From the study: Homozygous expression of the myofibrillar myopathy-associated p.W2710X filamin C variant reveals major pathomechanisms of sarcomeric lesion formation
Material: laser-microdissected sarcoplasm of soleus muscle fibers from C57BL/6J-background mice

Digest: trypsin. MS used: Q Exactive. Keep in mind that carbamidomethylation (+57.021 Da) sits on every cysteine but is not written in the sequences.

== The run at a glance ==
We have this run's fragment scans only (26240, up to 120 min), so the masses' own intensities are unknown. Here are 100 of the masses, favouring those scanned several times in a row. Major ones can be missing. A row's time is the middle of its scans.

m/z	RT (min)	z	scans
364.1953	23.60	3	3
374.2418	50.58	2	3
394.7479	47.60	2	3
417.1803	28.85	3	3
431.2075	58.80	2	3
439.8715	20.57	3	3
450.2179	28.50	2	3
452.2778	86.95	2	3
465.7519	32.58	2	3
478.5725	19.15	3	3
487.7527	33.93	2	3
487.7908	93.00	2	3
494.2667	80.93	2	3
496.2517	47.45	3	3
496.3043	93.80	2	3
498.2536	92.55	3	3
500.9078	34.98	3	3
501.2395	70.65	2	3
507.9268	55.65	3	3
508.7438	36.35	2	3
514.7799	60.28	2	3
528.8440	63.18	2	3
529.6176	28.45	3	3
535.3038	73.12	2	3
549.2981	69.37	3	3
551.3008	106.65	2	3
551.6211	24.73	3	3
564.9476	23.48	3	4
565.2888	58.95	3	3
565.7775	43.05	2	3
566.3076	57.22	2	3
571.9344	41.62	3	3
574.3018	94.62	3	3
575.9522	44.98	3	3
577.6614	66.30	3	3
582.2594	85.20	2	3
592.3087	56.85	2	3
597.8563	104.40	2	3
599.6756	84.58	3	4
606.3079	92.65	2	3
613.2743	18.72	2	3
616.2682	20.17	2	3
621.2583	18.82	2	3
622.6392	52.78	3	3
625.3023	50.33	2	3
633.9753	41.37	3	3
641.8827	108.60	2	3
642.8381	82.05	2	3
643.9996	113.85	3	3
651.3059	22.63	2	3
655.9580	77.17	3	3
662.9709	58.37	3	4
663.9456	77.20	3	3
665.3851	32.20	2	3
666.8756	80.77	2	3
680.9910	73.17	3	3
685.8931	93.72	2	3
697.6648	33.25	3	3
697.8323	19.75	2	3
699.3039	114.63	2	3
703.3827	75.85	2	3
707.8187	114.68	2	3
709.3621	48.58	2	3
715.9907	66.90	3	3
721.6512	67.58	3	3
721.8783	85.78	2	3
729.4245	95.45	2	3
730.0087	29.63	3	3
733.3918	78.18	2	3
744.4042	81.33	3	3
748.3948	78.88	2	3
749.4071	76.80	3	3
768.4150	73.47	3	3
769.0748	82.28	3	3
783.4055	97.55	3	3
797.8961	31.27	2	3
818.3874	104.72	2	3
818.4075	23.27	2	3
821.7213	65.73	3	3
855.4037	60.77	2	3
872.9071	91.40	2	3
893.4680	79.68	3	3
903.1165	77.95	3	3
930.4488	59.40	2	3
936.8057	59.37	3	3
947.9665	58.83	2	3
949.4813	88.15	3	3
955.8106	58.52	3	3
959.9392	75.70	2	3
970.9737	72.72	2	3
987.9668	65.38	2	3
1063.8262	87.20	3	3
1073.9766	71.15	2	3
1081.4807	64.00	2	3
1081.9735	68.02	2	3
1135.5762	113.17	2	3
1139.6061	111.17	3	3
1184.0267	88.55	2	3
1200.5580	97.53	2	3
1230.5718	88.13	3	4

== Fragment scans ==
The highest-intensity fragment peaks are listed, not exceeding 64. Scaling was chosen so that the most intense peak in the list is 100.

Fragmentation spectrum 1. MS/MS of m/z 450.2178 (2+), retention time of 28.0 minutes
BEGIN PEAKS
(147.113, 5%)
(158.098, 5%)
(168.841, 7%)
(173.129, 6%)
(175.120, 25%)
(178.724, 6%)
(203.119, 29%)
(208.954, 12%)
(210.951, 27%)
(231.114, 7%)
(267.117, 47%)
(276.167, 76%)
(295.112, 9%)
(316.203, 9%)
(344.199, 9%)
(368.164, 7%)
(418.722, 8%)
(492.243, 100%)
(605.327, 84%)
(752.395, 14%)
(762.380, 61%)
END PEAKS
Peak labels: y1+ +R at 175.120 | y2+ +T at 276.167 | y4+ +SE at 492.243 | y5+ +I at 605.327 | y6+ +F at 752.395 | b2+ +M(ox)F at 295.112 | b2-CH4SO+ at 231.114 | b3-CH4SO+ at 344.199 | a2+ at 267.117
Putative IDs:
- M(ox)FISETR [very high, 99%]

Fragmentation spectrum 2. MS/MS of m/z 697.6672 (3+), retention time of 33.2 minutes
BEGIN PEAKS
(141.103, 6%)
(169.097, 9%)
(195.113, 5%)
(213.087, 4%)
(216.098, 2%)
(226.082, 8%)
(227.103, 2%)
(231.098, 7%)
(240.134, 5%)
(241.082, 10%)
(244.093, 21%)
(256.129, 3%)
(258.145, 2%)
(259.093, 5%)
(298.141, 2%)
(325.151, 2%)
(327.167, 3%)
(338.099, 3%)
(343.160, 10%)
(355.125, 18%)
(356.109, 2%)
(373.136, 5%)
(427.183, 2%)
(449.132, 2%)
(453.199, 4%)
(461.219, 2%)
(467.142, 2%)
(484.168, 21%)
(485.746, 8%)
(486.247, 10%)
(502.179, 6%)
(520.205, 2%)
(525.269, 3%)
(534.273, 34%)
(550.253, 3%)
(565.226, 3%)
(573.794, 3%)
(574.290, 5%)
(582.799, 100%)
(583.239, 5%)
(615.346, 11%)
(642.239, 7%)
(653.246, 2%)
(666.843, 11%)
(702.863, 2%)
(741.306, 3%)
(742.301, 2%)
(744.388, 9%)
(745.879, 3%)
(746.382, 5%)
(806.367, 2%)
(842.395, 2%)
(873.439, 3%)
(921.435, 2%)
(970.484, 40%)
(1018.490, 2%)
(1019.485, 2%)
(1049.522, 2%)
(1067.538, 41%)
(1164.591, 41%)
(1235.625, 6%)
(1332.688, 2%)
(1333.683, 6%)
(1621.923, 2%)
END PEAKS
Peak labels: y5+ at 615.346 | y6+ +E at 744.388 | y7+ +E at 873.439 | y8+ +P at 970.484 | y8++ at 485.746 | y9+ +P at 1067.538 | y9++ at 534.273 | y10+ +P at 1164.591 | y10++ at 582.799 | y11+ +A at 1235.625 | y12+ +P at 1332.688 | y12++ at 666.843 | y14++ +SA at 745.879 | b2+ +EE at 259.093 | b3+ +N at 373.136 | b4+ +E at 502.179 | y2-H2O+ at 258.145 | y9-H2O+ at 1049.522 | y9-H2O++ at 525.269 | y10-H2O++ at 573.794 | y10-NH3++ at 574.290 | b2-H2O+ at 241.082 | b3-H2O+ at 355.125 | b3-NH3+ at 356.109 | b4-H2O+ at 484.168 | b5-H2O+ at 583.239 | b7-H2O+ at 741.306 | a2+ at 231.098 | AP-CO internal at 141.103 | AP internal at 169.097 | PP internal at 195.113 | EN-CO internal at 216.098 | EN-H2O internal at 226.082 | PE internal at 227.103 | APA internal at 240.134 | EN internal at 244.093 | SAP internal at 256.129 | NEV-H2O internal at 325.151 | SAPA internal at 327.167 | NEV internal at 343.160 | PPEE internal at 453.199 | PPPEE internal at 550.253 | y8++ isotope at 486.247
Putative IDs:
- EENEVSAPAPPPEEPNKEK [very high, 99%]

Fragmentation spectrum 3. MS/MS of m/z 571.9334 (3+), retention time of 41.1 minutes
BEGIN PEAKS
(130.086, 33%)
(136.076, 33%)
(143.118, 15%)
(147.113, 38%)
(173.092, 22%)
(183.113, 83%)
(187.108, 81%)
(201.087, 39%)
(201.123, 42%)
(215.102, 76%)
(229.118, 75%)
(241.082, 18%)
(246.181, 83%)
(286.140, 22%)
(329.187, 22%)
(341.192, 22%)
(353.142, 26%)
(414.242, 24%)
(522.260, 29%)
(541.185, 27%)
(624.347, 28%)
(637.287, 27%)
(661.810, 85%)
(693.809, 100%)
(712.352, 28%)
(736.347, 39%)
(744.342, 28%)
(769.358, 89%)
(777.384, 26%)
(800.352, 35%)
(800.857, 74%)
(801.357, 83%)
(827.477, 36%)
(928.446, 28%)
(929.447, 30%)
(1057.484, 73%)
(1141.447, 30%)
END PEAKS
Peak labels: y1+ +K at 147.113 | y2+ +V at 246.181 | y4+ +M(ox)E at 522.260 | y5+ +D at 637.287 | y6+ +Y at 800.352 | y7+ +K at 928.446 | y8+ +E at 1057.484 | y11++ +AEE at 693.809 | y13++ +DV at 800.857 | b2+ +ID at 229.118 | y1-NH3+ at 130.086 | y6-CH4SO+ at 736.347 | y11-CH4SO++ at 661.810 | a2+ at 201.123 | AE-CO internal at 173.092 | DV-CO internal at 187.108 | AE internal at 201.087 | DV internal at 215.102 | DVA internal at 286.140 | Imm-Y at 136.076 | y13++ isotope at 801.357 | y7+ isotope at 929.447
Putative IDs:
- IDVAEEEKYDM(ox)EVK [very high, 99%]

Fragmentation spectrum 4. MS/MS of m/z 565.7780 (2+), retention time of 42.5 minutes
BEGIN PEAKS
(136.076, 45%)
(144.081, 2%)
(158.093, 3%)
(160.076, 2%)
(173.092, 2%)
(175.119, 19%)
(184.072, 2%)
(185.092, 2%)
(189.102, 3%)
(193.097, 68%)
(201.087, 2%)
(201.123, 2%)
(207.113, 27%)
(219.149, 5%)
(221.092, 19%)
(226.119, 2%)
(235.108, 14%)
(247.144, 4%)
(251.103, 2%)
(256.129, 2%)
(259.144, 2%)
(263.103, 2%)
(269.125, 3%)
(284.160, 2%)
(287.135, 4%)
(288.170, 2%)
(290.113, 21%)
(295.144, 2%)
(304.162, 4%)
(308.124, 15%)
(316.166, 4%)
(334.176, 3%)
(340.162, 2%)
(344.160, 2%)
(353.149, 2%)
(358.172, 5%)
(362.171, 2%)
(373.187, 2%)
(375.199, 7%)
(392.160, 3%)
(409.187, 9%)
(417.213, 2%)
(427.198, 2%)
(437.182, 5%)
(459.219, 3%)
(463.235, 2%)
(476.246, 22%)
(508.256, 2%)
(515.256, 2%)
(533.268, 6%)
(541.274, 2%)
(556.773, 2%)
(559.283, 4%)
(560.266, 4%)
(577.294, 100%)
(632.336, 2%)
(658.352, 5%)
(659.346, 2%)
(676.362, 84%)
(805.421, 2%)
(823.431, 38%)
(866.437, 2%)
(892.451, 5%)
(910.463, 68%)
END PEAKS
Peak labels: y1+ +R at 175.119 | y2+ +E at 304.162 | y3+ +A at 375.199 | y4+ +T at 476.246 | y5+ +T at 577.294 | y6+ +V at 676.362 | y7+ +F at 823.431 | y8+ +S at 910.463 | b2+ +GY at 221.092 | b3+ +S at 308.124 | y1-NH3+ at 158.093 | y2-NH3+ at 287.135 | y3-NH3+ at 358.172 | y4-NH3+ at 459.219 | y5-H2O+ at 559.283 | y5-NH3+ at 560.266 | y6-H2O+ at 658.352 | y7-H2O+ at 805.421 | y8-H2O+ at 892.451 | b3-H2O+ at 290.113 | b4-H2O+ at 437.182 | a2+ at 193.097 | precursor-H2O++ at 556.773 | TA internal at 173.092 | AE internal at 201.087 | VT internal at 201.123 | SF-CO internal at 207.113 | FV-CO internal at 219.149 | SF internal at 235.108 | FV internal at 247.144 | YS internal at 251.103 | SFV-H2O internal at 316.166 | SFV internal at 334.176 | Imm-Y at 136.076
Putative IDs:
- GYSFVTTAER [very high, 99%]

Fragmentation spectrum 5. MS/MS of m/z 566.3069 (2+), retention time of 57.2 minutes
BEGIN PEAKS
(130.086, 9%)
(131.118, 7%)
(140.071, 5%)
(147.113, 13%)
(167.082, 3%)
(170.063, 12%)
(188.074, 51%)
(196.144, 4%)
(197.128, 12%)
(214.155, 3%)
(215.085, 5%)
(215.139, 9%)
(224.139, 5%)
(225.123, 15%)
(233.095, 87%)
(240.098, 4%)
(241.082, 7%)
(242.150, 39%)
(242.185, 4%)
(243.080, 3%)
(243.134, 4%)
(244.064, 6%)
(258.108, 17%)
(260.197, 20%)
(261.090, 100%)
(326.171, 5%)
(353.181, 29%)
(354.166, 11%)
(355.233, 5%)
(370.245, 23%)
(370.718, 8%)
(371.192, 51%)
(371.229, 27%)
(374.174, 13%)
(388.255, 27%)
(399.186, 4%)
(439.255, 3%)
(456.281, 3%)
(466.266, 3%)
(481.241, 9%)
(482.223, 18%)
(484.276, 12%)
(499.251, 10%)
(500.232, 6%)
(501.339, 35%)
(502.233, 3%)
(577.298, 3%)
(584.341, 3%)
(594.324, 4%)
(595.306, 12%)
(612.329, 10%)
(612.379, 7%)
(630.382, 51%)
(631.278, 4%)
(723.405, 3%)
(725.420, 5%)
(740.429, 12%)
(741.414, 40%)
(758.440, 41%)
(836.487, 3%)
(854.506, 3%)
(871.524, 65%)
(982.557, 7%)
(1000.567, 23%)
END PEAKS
Peak labels: y1+ +K at 147.113 | y2+ +L at 260.197 | y3+ +Q at 388.255 | y4+ +I at 501.339 | y5+ +E at 630.382 | y6+ +Q at 758.440 | y7+ +L at 871.524 | y8+ +E at 1000.567 | b2+ +ME at 261.090 | b3+ +L at 374.174 | b4+ +Q at 502.233 | b5+ +E at 631.278 | y1-NH3+ at 130.086 | y2-H2O+ at 242.185 | y3-H2O+ at 370.245 | y3-NH3+ at 371.229 | y6-H2O+ at 740.429 | y6-NH3+ at 741.414 | y6-H2O++ at 370.718 | y7-NH3+ at 854.506 | y8-H2O+ at 982.557 | b2-H2O+ at 243.080 | a2+ at 233.095 | LQ-CO internal at 214.155 | EL-CO internal at 215.139 | EL-H2O internal at 225.123 | QE-H2O internal at 240.098 | LQ internal at 242.150 | EL internal at 243.134 | QE internal at 258.108 | ELQ-H2O internal at 353.181 | IQL internal at 355.233 | ELQ internal at 371.192 | LQEI internal at 484.276 | QEIQ internal at 499.251 | ELQE internal at 500.232
Putative IDs:
- MELQEIQLK [low, 50%]
- MEIQEIQLK [low, 50%]

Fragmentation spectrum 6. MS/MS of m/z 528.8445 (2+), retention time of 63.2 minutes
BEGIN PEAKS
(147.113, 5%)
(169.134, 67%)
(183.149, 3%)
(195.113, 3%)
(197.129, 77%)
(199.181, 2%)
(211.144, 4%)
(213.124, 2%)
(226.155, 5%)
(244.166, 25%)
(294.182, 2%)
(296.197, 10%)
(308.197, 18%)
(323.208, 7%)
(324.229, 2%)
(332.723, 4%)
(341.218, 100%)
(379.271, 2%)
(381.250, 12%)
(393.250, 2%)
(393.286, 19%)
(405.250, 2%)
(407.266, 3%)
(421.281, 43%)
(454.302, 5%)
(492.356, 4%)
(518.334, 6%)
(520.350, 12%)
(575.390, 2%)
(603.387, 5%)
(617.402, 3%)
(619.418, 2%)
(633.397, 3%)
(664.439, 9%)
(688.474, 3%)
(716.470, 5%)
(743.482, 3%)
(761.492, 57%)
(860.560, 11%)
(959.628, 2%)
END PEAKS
Peak labels: y1+ +K at 147.113 | y2+ +P at 244.166 | y3+ +P at 341.218 | y4+ +I at 454.302 | y6+ +PL at 664.439 | y6++ at 332.723 | y7+ +P at 761.492 | y7++ at 381.250 | y8+ +V at 860.560 | y9+ +V at 959.628 | b2+ +PV at 197.129 | b3+ +V at 296.197 | b4+ +P at 393.250 | b6+ +PL at 603.387 | b7+ +I at 716.470 | y2-H2O+ at 226.155 | y3-H2O+ at 323.208 | a2+ at 169.134 | a6+ at 575.390 | a7+ at 688.474 | PL-CO internal at 183.149 | PP internal at 195.113 | PL internal at 211.144 | VPP internal at 294.182 | PPL internal at 308.197 | PLI internal at 324.229 | VPPL internal at 407.266 | PPLI internal at 421.281 | PPLIP internal at 518.334
Putative IDs:
- PVVPPLIPPK [very high, 99%]

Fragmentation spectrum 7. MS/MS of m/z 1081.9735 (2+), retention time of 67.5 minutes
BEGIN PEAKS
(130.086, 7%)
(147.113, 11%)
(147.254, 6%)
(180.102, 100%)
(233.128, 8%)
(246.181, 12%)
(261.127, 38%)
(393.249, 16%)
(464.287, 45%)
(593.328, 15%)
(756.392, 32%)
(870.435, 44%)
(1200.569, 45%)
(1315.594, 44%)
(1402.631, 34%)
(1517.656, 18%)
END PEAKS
Peak labels: y1+ +K at 147.113 | y2+ +V at 246.181 | y3+ +F at 393.249 | y4+ +A at 464.287 | y5+ +E at 593.328 | y6+ +Y at 756.392 | y7+ +N at 870.435 | y10+ +GCI at 1200.569 | y11+ +N(deam) at 1315.594 | y12+ +S at 1402.631 | y13+ +D at 1517.656 | b2+ +LM(ox) at 261.127 | y1-NH3+ at 130.086
Putative IDs:
- LM(ox)AGQEDSN(deam)GCINYEAFVK [very high, 99%]

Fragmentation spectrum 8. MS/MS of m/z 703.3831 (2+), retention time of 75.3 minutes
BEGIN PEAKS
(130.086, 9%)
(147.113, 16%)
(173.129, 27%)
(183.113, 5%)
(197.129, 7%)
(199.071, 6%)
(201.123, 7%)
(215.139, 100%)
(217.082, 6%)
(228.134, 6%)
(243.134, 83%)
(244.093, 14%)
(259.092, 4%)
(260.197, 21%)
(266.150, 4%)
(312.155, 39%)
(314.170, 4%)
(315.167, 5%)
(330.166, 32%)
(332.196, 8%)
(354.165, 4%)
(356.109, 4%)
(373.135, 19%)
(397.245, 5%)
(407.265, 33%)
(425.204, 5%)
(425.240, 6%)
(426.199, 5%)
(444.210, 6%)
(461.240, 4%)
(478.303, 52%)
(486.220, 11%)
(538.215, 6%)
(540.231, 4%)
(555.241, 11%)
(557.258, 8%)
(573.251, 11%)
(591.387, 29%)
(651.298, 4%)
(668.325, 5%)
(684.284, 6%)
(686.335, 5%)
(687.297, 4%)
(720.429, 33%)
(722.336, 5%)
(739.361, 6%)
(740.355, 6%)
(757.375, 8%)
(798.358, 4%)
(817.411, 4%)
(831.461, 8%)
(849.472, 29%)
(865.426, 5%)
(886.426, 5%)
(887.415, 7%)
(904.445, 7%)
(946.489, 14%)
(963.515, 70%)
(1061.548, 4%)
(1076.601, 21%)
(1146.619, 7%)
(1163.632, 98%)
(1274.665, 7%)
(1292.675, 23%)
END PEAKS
Peak labels: y1+ +K at 147.113 | y2+ +L at 260.197 | y3+ +F at 407.265 | y4+ +A at 478.303 | y5+ +I at 591.387 | y6+ +E at 720.429 | y7+ +E at 849.472 | y7++ at 425.240 | y8+ +N at 963.515 | y9+ +L at 1076.601 | y10+ +S at 1163.632 | y11+ +E at 1292.675 | b2+ +IE at 243.134 | b3+ +S at 330.166 | b6+ +LNE at 686.335 | y1-NH3+ at 130.086 | y7-H2O+ at 831.461 | y8-NH3+ at 946.489 | y11-H2O+ at 1274.665 | b3-H2O+ at 312.155 | b6-H2O+ at 668.325 | b7-NH3+ at 798.358 | a2+ at 215.139 | SL-CO internal at 173.129 | SL-H2O internal at 183.113 | ES-H2O internal at 199.071 | SL internal at 201.123 | ES internal at 217.082 | LN internal at 228.134 | NE internal at 244.093 | EE internal at 259.092 | EIA internal at 314.170 | SLN internal at 315.167 | IAF internal at 332.196 | NEE internal at 373.135 | ESLN internal at 444.210 | EIAF internal at 461.240 | LNEE internal at 486.220
Putative IDs:
- IESLNEEIAFLK [very high, 99%]

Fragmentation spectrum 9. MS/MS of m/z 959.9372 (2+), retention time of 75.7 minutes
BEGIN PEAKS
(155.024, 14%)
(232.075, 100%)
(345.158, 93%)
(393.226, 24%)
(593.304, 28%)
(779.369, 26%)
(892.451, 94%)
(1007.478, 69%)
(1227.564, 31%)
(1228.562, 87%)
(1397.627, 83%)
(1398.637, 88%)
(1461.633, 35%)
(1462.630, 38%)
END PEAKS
Peak labels: y3+ +FAR at 393.226 | y5+ +AE at 593.304 | y7+ +GE at 779.369 | y8+ +L at 892.451 | y9+ +D at 1007.478 | y11+ +GY at 1227.564 | y13+ +SM(ox) at 1461.633 | b2+ +AC at 232.075 | b3+ +L at 345.158 | y13-CH4SO+ at 1397.627 | y13-CH4SO+ isotope at 1398.637 | y13+ isotope at 1462.630
Putative IDs:
- ACLISM(ox)GYDLGEAEFAR [very high, 99%]

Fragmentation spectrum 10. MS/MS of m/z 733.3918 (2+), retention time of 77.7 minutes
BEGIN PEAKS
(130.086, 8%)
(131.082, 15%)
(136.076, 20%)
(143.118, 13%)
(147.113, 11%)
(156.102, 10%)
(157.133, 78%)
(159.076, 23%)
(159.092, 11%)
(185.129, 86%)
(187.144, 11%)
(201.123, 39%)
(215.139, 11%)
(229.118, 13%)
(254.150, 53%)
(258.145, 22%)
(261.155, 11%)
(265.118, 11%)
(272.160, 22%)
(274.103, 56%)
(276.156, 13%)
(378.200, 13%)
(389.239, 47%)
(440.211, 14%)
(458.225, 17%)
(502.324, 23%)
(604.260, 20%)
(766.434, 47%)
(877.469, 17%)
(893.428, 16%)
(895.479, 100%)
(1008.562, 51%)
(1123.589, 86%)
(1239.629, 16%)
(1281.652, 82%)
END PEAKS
Peak labels: y1+ +K at 147.113 | y2+ +E at 276.156 | y3+ +L at 389.239 | y4+ +L at 502.324 | y6+ +TY at 766.434 | y7+ +E at 895.479 | y8+ +I at 1008.562 | y9+ +D at 1123.589 | y11+ +SA at 1281.652 | b2+ +LA at 185.129 | b3+ +S at 272.160 | b5+ +AD at 458.225 | y1-NH3+ at 130.086 | y2-H2O+ at 258.145 | y7-H2O+ at 877.469 | b3-H2O+ at 254.150 | b5-H2O+ at 440.211 | a2+ at 157.133 | AS-CO internal at 131.082 | AS internal at 159.076 | DI-CO internal at 201.123 | DI internal at 229.118 | TY internal at 265.118 | SAD internal at 274.103 | TYL internal at 378.200 | Imm-Y at 136.076
Putative IDs:
- LASADIETYLLEK [very high, 99%]

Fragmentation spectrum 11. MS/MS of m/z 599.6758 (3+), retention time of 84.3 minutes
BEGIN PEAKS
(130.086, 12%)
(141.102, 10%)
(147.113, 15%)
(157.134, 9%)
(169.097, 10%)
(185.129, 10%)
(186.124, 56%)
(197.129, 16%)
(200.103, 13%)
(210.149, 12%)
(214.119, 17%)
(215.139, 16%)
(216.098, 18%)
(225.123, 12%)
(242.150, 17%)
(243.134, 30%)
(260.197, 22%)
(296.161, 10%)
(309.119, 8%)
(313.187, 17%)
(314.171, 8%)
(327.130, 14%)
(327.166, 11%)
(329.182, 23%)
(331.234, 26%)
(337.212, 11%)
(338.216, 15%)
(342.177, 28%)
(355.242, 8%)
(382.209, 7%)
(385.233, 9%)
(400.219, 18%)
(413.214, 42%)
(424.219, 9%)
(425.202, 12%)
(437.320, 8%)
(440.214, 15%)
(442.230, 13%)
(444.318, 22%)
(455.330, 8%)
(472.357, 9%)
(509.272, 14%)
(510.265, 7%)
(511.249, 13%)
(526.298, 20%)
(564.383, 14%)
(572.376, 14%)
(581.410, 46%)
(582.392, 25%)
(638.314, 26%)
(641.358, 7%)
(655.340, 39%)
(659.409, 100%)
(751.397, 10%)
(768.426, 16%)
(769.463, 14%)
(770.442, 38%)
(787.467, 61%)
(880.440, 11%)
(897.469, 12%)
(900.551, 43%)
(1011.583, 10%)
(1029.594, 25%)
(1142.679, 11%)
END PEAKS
Peak labels: y1+ +K at 147.113 | y2+ +L at 260.197 | y3+ +A at 331.234 | y4+ +L at 444.318 | y5+ +Q at 572.376 | y6+ +S at 659.409 | y7+ +Q at 787.467 | y8+ +L at 900.551 | y9+ +E at 1029.594 | y10+ +I at 1142.679 | b2+ +NV at 214.119 | b3+ +Q at 342.177 | b4+ +A at 413.214 | b5+ +L at 526.298 | b6+ +E at 655.340 | b7+ +I at 768.426 | b8+ +E at 897.469 | y1-NH3+ at 130.086 | y7-H2O+ at 769.463 | y7-NH3+ at 770.442 | y7-H2O++ at 385.233 | y9-H2O+ at 1011.583 | b5-NH3+ at 509.272 | b6-NH3+ at 638.314 | b7-NH3+ at 751.397 | b8-NH3+ at 880.440 | a2+ at 186.124 | AL-CO internal at 157.134 | AL internal at 185.129 | QA internal at 200.103 | LE-CO internal at 215.139 | QS internal at 216.098 | LE-H2O internal at 225.123 | LQ internal at 242.150 | LE internal at 243.134 | ALE-H2O internal at 296.161 | QAL internal at 313.187 | ALE internal at 314.171 | LQS internal at 329.182 | SQLA internal at 400.219 | QALE internal at 442.230
Putative IDs:
- NVQALEIELQSQLALK [very high, 99%]

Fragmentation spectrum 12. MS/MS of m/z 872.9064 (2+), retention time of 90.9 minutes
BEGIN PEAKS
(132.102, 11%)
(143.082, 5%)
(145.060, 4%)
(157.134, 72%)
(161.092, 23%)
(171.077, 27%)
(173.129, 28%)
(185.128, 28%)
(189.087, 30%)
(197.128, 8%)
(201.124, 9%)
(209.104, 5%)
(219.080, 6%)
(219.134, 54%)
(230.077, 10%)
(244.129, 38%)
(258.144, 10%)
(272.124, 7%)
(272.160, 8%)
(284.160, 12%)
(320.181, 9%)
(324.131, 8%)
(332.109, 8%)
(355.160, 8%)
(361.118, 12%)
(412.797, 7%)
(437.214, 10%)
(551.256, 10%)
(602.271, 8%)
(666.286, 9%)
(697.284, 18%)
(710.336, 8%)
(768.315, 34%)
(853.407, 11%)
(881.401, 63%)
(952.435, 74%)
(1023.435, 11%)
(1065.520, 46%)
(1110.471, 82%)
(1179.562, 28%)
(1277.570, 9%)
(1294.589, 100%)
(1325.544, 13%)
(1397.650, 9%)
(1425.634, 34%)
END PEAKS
Peak labels: y1+ +I at 132.102 | y2+ +S at 219.134 | y3+ +T at 320.181 | b2+ +AI at 185.128 | b3+ +S at 272.160 | b8+ at 881.401 | b9+ +A at 952.435 | b10+ +L at 1065.520 | b11+ +N at 1179.562 | b12+ +D at 1294.589 | b13+ +M at 1425.634 | y2-H2O+ at 201.124 | b12-NH3+ at 1277.570 | a2+ at 157.134 | a8+ at 853.407 | TS-CO internal at 161.092 | TS-H2O internal at 171.077 | TS internal at 189.087 | HA internal at 209.104 | ND internal at 230.077 | DHA internal at 324.131 | SDE internal at 332.109 | NDM internal at 361.118 | LDHA internal at 437.214
Putative IDs:
- AISDELDHALNDMTSI [very high, 99%]

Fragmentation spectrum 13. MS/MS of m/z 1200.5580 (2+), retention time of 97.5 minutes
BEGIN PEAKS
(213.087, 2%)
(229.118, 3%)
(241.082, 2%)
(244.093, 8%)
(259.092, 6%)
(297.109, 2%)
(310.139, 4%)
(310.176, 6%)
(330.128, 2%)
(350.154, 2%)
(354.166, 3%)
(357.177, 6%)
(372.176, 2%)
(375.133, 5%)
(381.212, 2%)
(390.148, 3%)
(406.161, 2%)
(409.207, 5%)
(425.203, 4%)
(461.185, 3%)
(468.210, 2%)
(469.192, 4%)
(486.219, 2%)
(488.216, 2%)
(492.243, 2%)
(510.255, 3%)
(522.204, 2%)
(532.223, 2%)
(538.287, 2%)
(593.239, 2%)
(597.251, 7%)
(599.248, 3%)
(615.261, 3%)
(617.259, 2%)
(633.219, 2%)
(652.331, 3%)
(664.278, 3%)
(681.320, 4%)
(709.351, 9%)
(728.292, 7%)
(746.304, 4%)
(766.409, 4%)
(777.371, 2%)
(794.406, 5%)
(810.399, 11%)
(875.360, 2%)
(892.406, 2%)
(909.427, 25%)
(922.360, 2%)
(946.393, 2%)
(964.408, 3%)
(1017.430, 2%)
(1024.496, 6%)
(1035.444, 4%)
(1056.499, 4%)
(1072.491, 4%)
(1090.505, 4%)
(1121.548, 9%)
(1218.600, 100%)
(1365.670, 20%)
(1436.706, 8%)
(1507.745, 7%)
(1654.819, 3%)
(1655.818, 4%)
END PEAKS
Peak labels: y2+ +YK at 310.176 | y3+ +D at 425.203 | y4+ +L at 538.287 | y5+ +N at 652.331 | y6+ +G at 709.351 | y7+ +T at 810.399 | y9+ +DV at 1024.496 | y10+ +P at 1121.548 | y11+ +P at 1218.600 | y12+ +F at 1365.670 | y13+ +A at 1436.706 | y14+ +A at 1507.745 | y15+ +F at 1654.819 | b2+ +EE at 259.092 | b3+ +I at 372.176 | b5+ +DQ at 615.261 | b6+ +M at 746.304 | b8+ +FA at 964.408 | b9+ +A at 1035.444 | b2-H2O+ at 241.082 | b3-H2O+ at 354.166 | b4-H2O+ at 469.192 | b5-H2O+ at 597.251 | b6-H2O+ at 728.292 | b7-H2O+ at 875.360 | b8-H2O+ at 946.393 | b9-H2O+ at 1017.430 | PD internal at 213.087 | ID internal at 229.118 | DQ internal at 244.093 | PPD internal at 310.139 | MFA internal at 350.154 | IDQ internal at 357.177 | DQM internal at 375.133 | PPDV internal at 409.207 | EIDQ internal at 486.219 | IDQM internal at 488.216 | PPDVT internal at 510.255 | DQMF internal at 522.204 | y15+ isotope at 1655.818
Putative IDs:
- EEIDQMFAAFPPDVTGNLDYK [very high, 99%]

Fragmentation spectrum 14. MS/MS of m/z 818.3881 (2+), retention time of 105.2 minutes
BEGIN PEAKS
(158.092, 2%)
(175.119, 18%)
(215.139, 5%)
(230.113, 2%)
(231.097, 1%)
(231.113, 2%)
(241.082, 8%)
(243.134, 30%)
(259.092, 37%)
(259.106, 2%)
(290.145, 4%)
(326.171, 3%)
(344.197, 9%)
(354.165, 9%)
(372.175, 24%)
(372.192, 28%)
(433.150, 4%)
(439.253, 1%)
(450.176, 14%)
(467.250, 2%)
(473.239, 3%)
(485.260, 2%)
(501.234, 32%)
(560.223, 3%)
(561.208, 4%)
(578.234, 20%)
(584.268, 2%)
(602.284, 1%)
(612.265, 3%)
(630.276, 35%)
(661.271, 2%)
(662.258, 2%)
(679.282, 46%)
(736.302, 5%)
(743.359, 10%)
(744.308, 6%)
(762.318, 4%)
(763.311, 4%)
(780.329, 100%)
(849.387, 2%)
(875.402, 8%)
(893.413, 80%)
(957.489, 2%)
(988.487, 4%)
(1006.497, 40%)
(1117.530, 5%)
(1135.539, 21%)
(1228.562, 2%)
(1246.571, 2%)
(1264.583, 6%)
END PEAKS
Peak labels: y1+ +R at 175.119 | y2+ +D at 290.145 | y3+ +C at 450.176 | y4+ +Q at 578.234 | y5+ +T at 679.282 | y6+ +T at 780.329 | y7+ +L at 893.413 | y8+ +L at 1006.497 | y9+ +E at 1135.539 | y10+ +E at 1264.583 | b2+ +(pyro)-QF at 259.106 | b3+ +L at 372.192 | b4+ +E at 501.234 | b5+ +E at 630.276 | b6+ +L at 743.359 | b8+ +LT at 957.489 | y1-NH3+ at 158.092 | y3-NH3+ at 433.150 | y4-H2O+ at 560.223 | y4-NH3+ at 561.208 | y5-H2O+ at 661.271 | y5-NH3+ at 662.258 | y6-H2O+ at 762.318 | y7-H2O+ at 875.402 | y8-H2O+ at 988.487 | y9-H2O+ at 1117.530 | y10-H2O+ at 1246.571 | b5-H2O+ at 612.265 | a2+ at 231.113 | a3+ at 344.197 | a4+ at 473.239 | a5+ at 602.284 | LT internal at 215.139 | TQ internal at 230.113 | EE-CO internal at 231.097 | EE-H2O internal at 241.082 | LE internal at 243.134 | EE internal at 259.092 | LEE-H2O internal at 354.165 | LEE internal at 372.175 | LEEL internal at 485.260
Putative IDs:
- (pyro)-QFLEELLTTQCDR [very high, 99%]

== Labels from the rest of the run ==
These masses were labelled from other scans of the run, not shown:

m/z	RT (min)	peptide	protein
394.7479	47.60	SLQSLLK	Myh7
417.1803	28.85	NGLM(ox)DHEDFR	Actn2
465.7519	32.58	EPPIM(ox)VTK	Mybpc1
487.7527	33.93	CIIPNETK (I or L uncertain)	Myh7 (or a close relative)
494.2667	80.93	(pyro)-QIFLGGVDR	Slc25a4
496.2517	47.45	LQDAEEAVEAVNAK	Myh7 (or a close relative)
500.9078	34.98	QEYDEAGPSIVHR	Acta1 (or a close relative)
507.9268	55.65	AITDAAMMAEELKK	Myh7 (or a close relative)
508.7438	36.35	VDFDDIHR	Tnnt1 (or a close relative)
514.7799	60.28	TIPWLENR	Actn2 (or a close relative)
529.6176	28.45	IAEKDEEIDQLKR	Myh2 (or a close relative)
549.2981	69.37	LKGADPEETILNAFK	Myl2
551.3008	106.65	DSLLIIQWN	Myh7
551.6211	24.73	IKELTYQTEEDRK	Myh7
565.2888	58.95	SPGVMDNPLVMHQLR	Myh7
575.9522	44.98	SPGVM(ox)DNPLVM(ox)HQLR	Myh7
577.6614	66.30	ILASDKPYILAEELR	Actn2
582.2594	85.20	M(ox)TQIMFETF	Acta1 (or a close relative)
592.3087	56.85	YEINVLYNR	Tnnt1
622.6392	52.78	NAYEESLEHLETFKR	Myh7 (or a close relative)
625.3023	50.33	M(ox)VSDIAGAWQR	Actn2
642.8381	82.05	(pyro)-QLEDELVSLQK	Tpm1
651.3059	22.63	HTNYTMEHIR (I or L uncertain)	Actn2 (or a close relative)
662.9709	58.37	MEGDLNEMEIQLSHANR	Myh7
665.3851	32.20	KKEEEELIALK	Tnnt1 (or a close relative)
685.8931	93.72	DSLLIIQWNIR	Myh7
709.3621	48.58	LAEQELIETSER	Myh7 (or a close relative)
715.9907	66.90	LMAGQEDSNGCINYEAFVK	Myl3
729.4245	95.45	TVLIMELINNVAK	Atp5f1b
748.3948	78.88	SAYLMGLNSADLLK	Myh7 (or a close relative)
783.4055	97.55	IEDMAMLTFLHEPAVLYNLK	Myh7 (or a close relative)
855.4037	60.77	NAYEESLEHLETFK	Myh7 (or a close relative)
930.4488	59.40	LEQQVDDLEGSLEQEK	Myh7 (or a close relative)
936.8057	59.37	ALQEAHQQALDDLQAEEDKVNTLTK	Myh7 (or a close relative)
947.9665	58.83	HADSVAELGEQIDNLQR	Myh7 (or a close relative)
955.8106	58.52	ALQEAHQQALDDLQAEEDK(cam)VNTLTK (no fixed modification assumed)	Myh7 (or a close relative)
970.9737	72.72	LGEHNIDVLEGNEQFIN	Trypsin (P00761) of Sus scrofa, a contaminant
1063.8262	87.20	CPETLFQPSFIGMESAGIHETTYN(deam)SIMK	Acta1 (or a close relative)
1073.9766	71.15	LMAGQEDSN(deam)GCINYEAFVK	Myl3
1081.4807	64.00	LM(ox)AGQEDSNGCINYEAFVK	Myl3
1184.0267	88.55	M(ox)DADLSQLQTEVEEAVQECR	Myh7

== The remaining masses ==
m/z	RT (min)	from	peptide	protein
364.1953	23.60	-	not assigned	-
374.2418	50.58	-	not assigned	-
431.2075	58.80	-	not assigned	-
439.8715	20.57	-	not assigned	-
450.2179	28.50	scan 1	M(ox)FISETR	Ttn
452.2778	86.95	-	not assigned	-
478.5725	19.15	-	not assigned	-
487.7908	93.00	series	likely an ethoxylated polymer, one of a series 44.026 Da apart in neutral mass	-
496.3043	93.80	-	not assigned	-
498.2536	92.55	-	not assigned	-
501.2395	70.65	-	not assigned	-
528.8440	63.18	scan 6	PVVPPLIPPK	Tnnt1
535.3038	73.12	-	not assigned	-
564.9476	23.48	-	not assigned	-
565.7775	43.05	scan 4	GYSFVTTAER	Acta1 (or a close relative)
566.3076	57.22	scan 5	MELQEIQLK (I or L uncertain)	Tpm1 (or a close relative)
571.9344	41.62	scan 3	IDVAEEEKYDM(ox)EVK	Tnni2
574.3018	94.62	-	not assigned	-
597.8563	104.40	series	likely an ethoxylated polymer, one of a series 44.026 Da apart in neutral mass	-
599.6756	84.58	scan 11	NVQALEIELQSQLALK	KRT10 of Homo sapiens (or a close relative), a contaminant
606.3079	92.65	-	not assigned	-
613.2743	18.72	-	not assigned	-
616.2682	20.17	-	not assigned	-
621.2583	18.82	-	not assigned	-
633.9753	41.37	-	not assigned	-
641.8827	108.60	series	likely an ethoxylated polymer, one of a series 44.026 Da apart in neutral mass	-
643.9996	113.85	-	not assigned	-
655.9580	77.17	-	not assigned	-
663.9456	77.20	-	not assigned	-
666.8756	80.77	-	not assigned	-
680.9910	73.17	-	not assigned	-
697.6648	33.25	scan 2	EENEVSAPAPPPEEPNKEK	Mybpc1
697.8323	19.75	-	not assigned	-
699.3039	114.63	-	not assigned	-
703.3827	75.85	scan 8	IESLNEEIAFLK	Des
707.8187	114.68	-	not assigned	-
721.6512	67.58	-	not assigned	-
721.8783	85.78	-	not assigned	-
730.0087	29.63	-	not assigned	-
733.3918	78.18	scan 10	LASADIETYLLEK	Myh7 (or a close relative)
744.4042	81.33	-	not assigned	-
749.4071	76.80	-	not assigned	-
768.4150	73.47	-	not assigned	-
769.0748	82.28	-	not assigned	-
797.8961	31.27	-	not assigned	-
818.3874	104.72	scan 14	(pyro)-QFLEELLTTQCDR	Myl11
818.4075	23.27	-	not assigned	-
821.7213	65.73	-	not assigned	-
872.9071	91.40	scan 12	AISDELDHALNDMTSI	Tpm3
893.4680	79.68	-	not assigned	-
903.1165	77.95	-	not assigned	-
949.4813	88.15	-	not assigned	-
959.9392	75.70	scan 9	ACLISM(ox)GYDLGEAEFAR	Actn2
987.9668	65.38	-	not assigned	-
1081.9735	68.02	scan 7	LM(ox)AGQEDSN(deam)GCINYEAFVK	Myl3
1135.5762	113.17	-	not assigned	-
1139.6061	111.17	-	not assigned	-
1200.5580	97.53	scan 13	EEIDQMFAAFPPDVTGNLDYK	Myl2
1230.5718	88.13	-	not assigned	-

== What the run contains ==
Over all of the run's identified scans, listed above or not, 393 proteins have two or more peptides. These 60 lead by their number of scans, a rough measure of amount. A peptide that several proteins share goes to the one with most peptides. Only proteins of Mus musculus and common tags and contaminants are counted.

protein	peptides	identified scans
Titin (Ttn, A2ASS6)	1557	2479
Myosin-7 (Myh7, Q91Z83)	275	1447
Actin, alpha skeletal muscle (Acta1, P68134)	62	460
Nebulin (Neb, A0A571BF46)	275	380
Alpha-actinin-2 (Actn2, Q9JI91)	80	307
Myosin-2 (Myh2, G3UW82)	97	229
Myosin regulatory light chain 2, ventricular/cardiac muscle isoform (Myl2, P51667)	21	166
Plectin (Plec, Q9QXS1)	133	160
Myosin-binding protein C, slow-type (Mybpc1, Q6P6L5)	68	144
Obscurin (Obscn, A2AAJ9)	114	134
Filamin-C (Flnc, Q8VHX6)	96	134
Myosin light chain 3 (Myl3, P09542)	19	117
Myomesin-1 (Myom1, Q62234)	77	103
Sarcoplasmic/endoplasmic reticulum calcium ATPase 2 (Atp2a2, O55143)	38	95
Sarcoplasmic/endoplasmic reticulum calcium ATPase 1 (Atp2a1, Q8R429)	42	90
Trypsin (P00761, Sus scrofa), a common contaminant	18	83
Tropomyosin alpha-1 chain (Tpm1, P58771)	17	80
Troponin T, slow skeletal muscle (Tnnt1, O88346)	22	77
Myomesin-3 (Myom3, A2ABU4)	49	71
ATP synthase F(1) complex subunit alpha, mitochondrial (Atp5f1a, Q03265)	34	71
Ryanodine receptor 1 (Ryr1, E9PZQ0)	63	69
Desmin (Des, P31001)	23	66
ADP/ATP translocase 1 (Slc25a4, P48962)	29	64
Keratin, type II cytoskeletal 1 (KRT1, P04264, Homo sapiens), a common contaminant	26	64
Keratin, type I cytoskeletal 9 (KRT9, P35527, Homo sapiens), a common contaminant	32	61
Trifunctional enzyme subunit alpha, mitochondrial (Hadha, Q8BMS1)	29	56
Keratin, type I cytoskeletal 10 (KRT10, P13645, Homo sapiens), a common contaminant	27	54
Tropomyosin alpha-3 chain (Tpm3, P21107)	13	54
Myosin light chain 1/3, skeletal muscle isoform (Myl1, P05977)	18	48
Myosin regulatory light chain 11 (Myl11, P97457)	16	46
Collagen alpha-3(VI) chain (Col6a3, E9PWQ3)	41	45
ATP synthase F(1) complex catalytic subunit beta, mitochondrial (Atp5f1b, P56480)	26	44
Tropomyosin beta chain (Tpm2, P58774)	9	43
Non-selective voltage-gated ion channel VDAC1 (Vdac1, Q60932)	18	36
Myotilin (Myot, Q9JIF9)	25	35
Long-chain-fatty-acid--CoA ligase 1 (Acsl1, P41216)	25	33
Myosin-1 (Myh1, Q5SX40)	23	33
Myozenin-2 (Myoz2, Q9JJW5)	14	32
Myosin light chain 6B (Myl6b, Q8CI43)	12	32
Troponin I, slow skeletal muscle (Tnni1, Q9WUZ5)	11	32
Collagen alpha-1(I) chain (Col1a1, P11087)	17	30
Fibrillin-1 (Fbn1, Q61554)	27	29
Troponin T, fast skeletal muscle (Tnnt3, Q9QZ47)	14	29
NADH-ubiquinone oxidoreductase 75 kDa subunit, mitochondrial (Ndufs1, Q91VD9)	24	28
Very long-chain specific acyl-CoA dehydrogenase, mitochondrial (Acadvl, P50544)	24	28
Sodium/potassium-transporting ATPase subunit alpha-2 (Atp1a2, Q6PIE5)	21	27
Trifunctional enzyme subunit beta, mitochondrial (Hadhb, Q99JY0)	19	27
Cytochrome b-c1 complex subunit 2, mitochondrial (Uqcrc2, Q9DB77)	16	27
Troponin C, slow skeletal and cardiac muscles (Tnnc1, P19123)	10	27
Electrogenic aspartate/glutamate antiporter SLC25A12, mitochondrial (Slc25a12, Q8BH59)	24	26
Kelch-like protein 41 (Klhl41, A2AUC9)	21	25
Isocitrate dehydrogenase [NADP], mitochondrial (Idh2, P54071)	17	25
MICOS complex subunit Mic60 (Immt, Q8CAQ8)	18	24
Dihydrolipoyllysine-residue acetyltransferase component of pyruvate dehydrogenase complex, mitochondrial (Dlat, Q8BMF4)	18	23
LIM domain-binding protein 3 (Ldb3, Q9JKS4)	15	23
Isoform 2 of PDZ and LIM domain protein 5 (Pdlim5, Q8CI51-2) (or a close relative)	11	23
Laminin subunit alpha-2 (Lama2, Q60675)	22	22
Alpha-actinin-3 (Actn3, O88990)	21	22
Succinate dehydrogenase [ubiquinone] flavoprotein subunit, mitochondrial (Sdha, Q8K2B3)	19	22
Cytoplasmic dynein 1 heavy chain 1 (Dync1h1, Q9JHU4)	21	21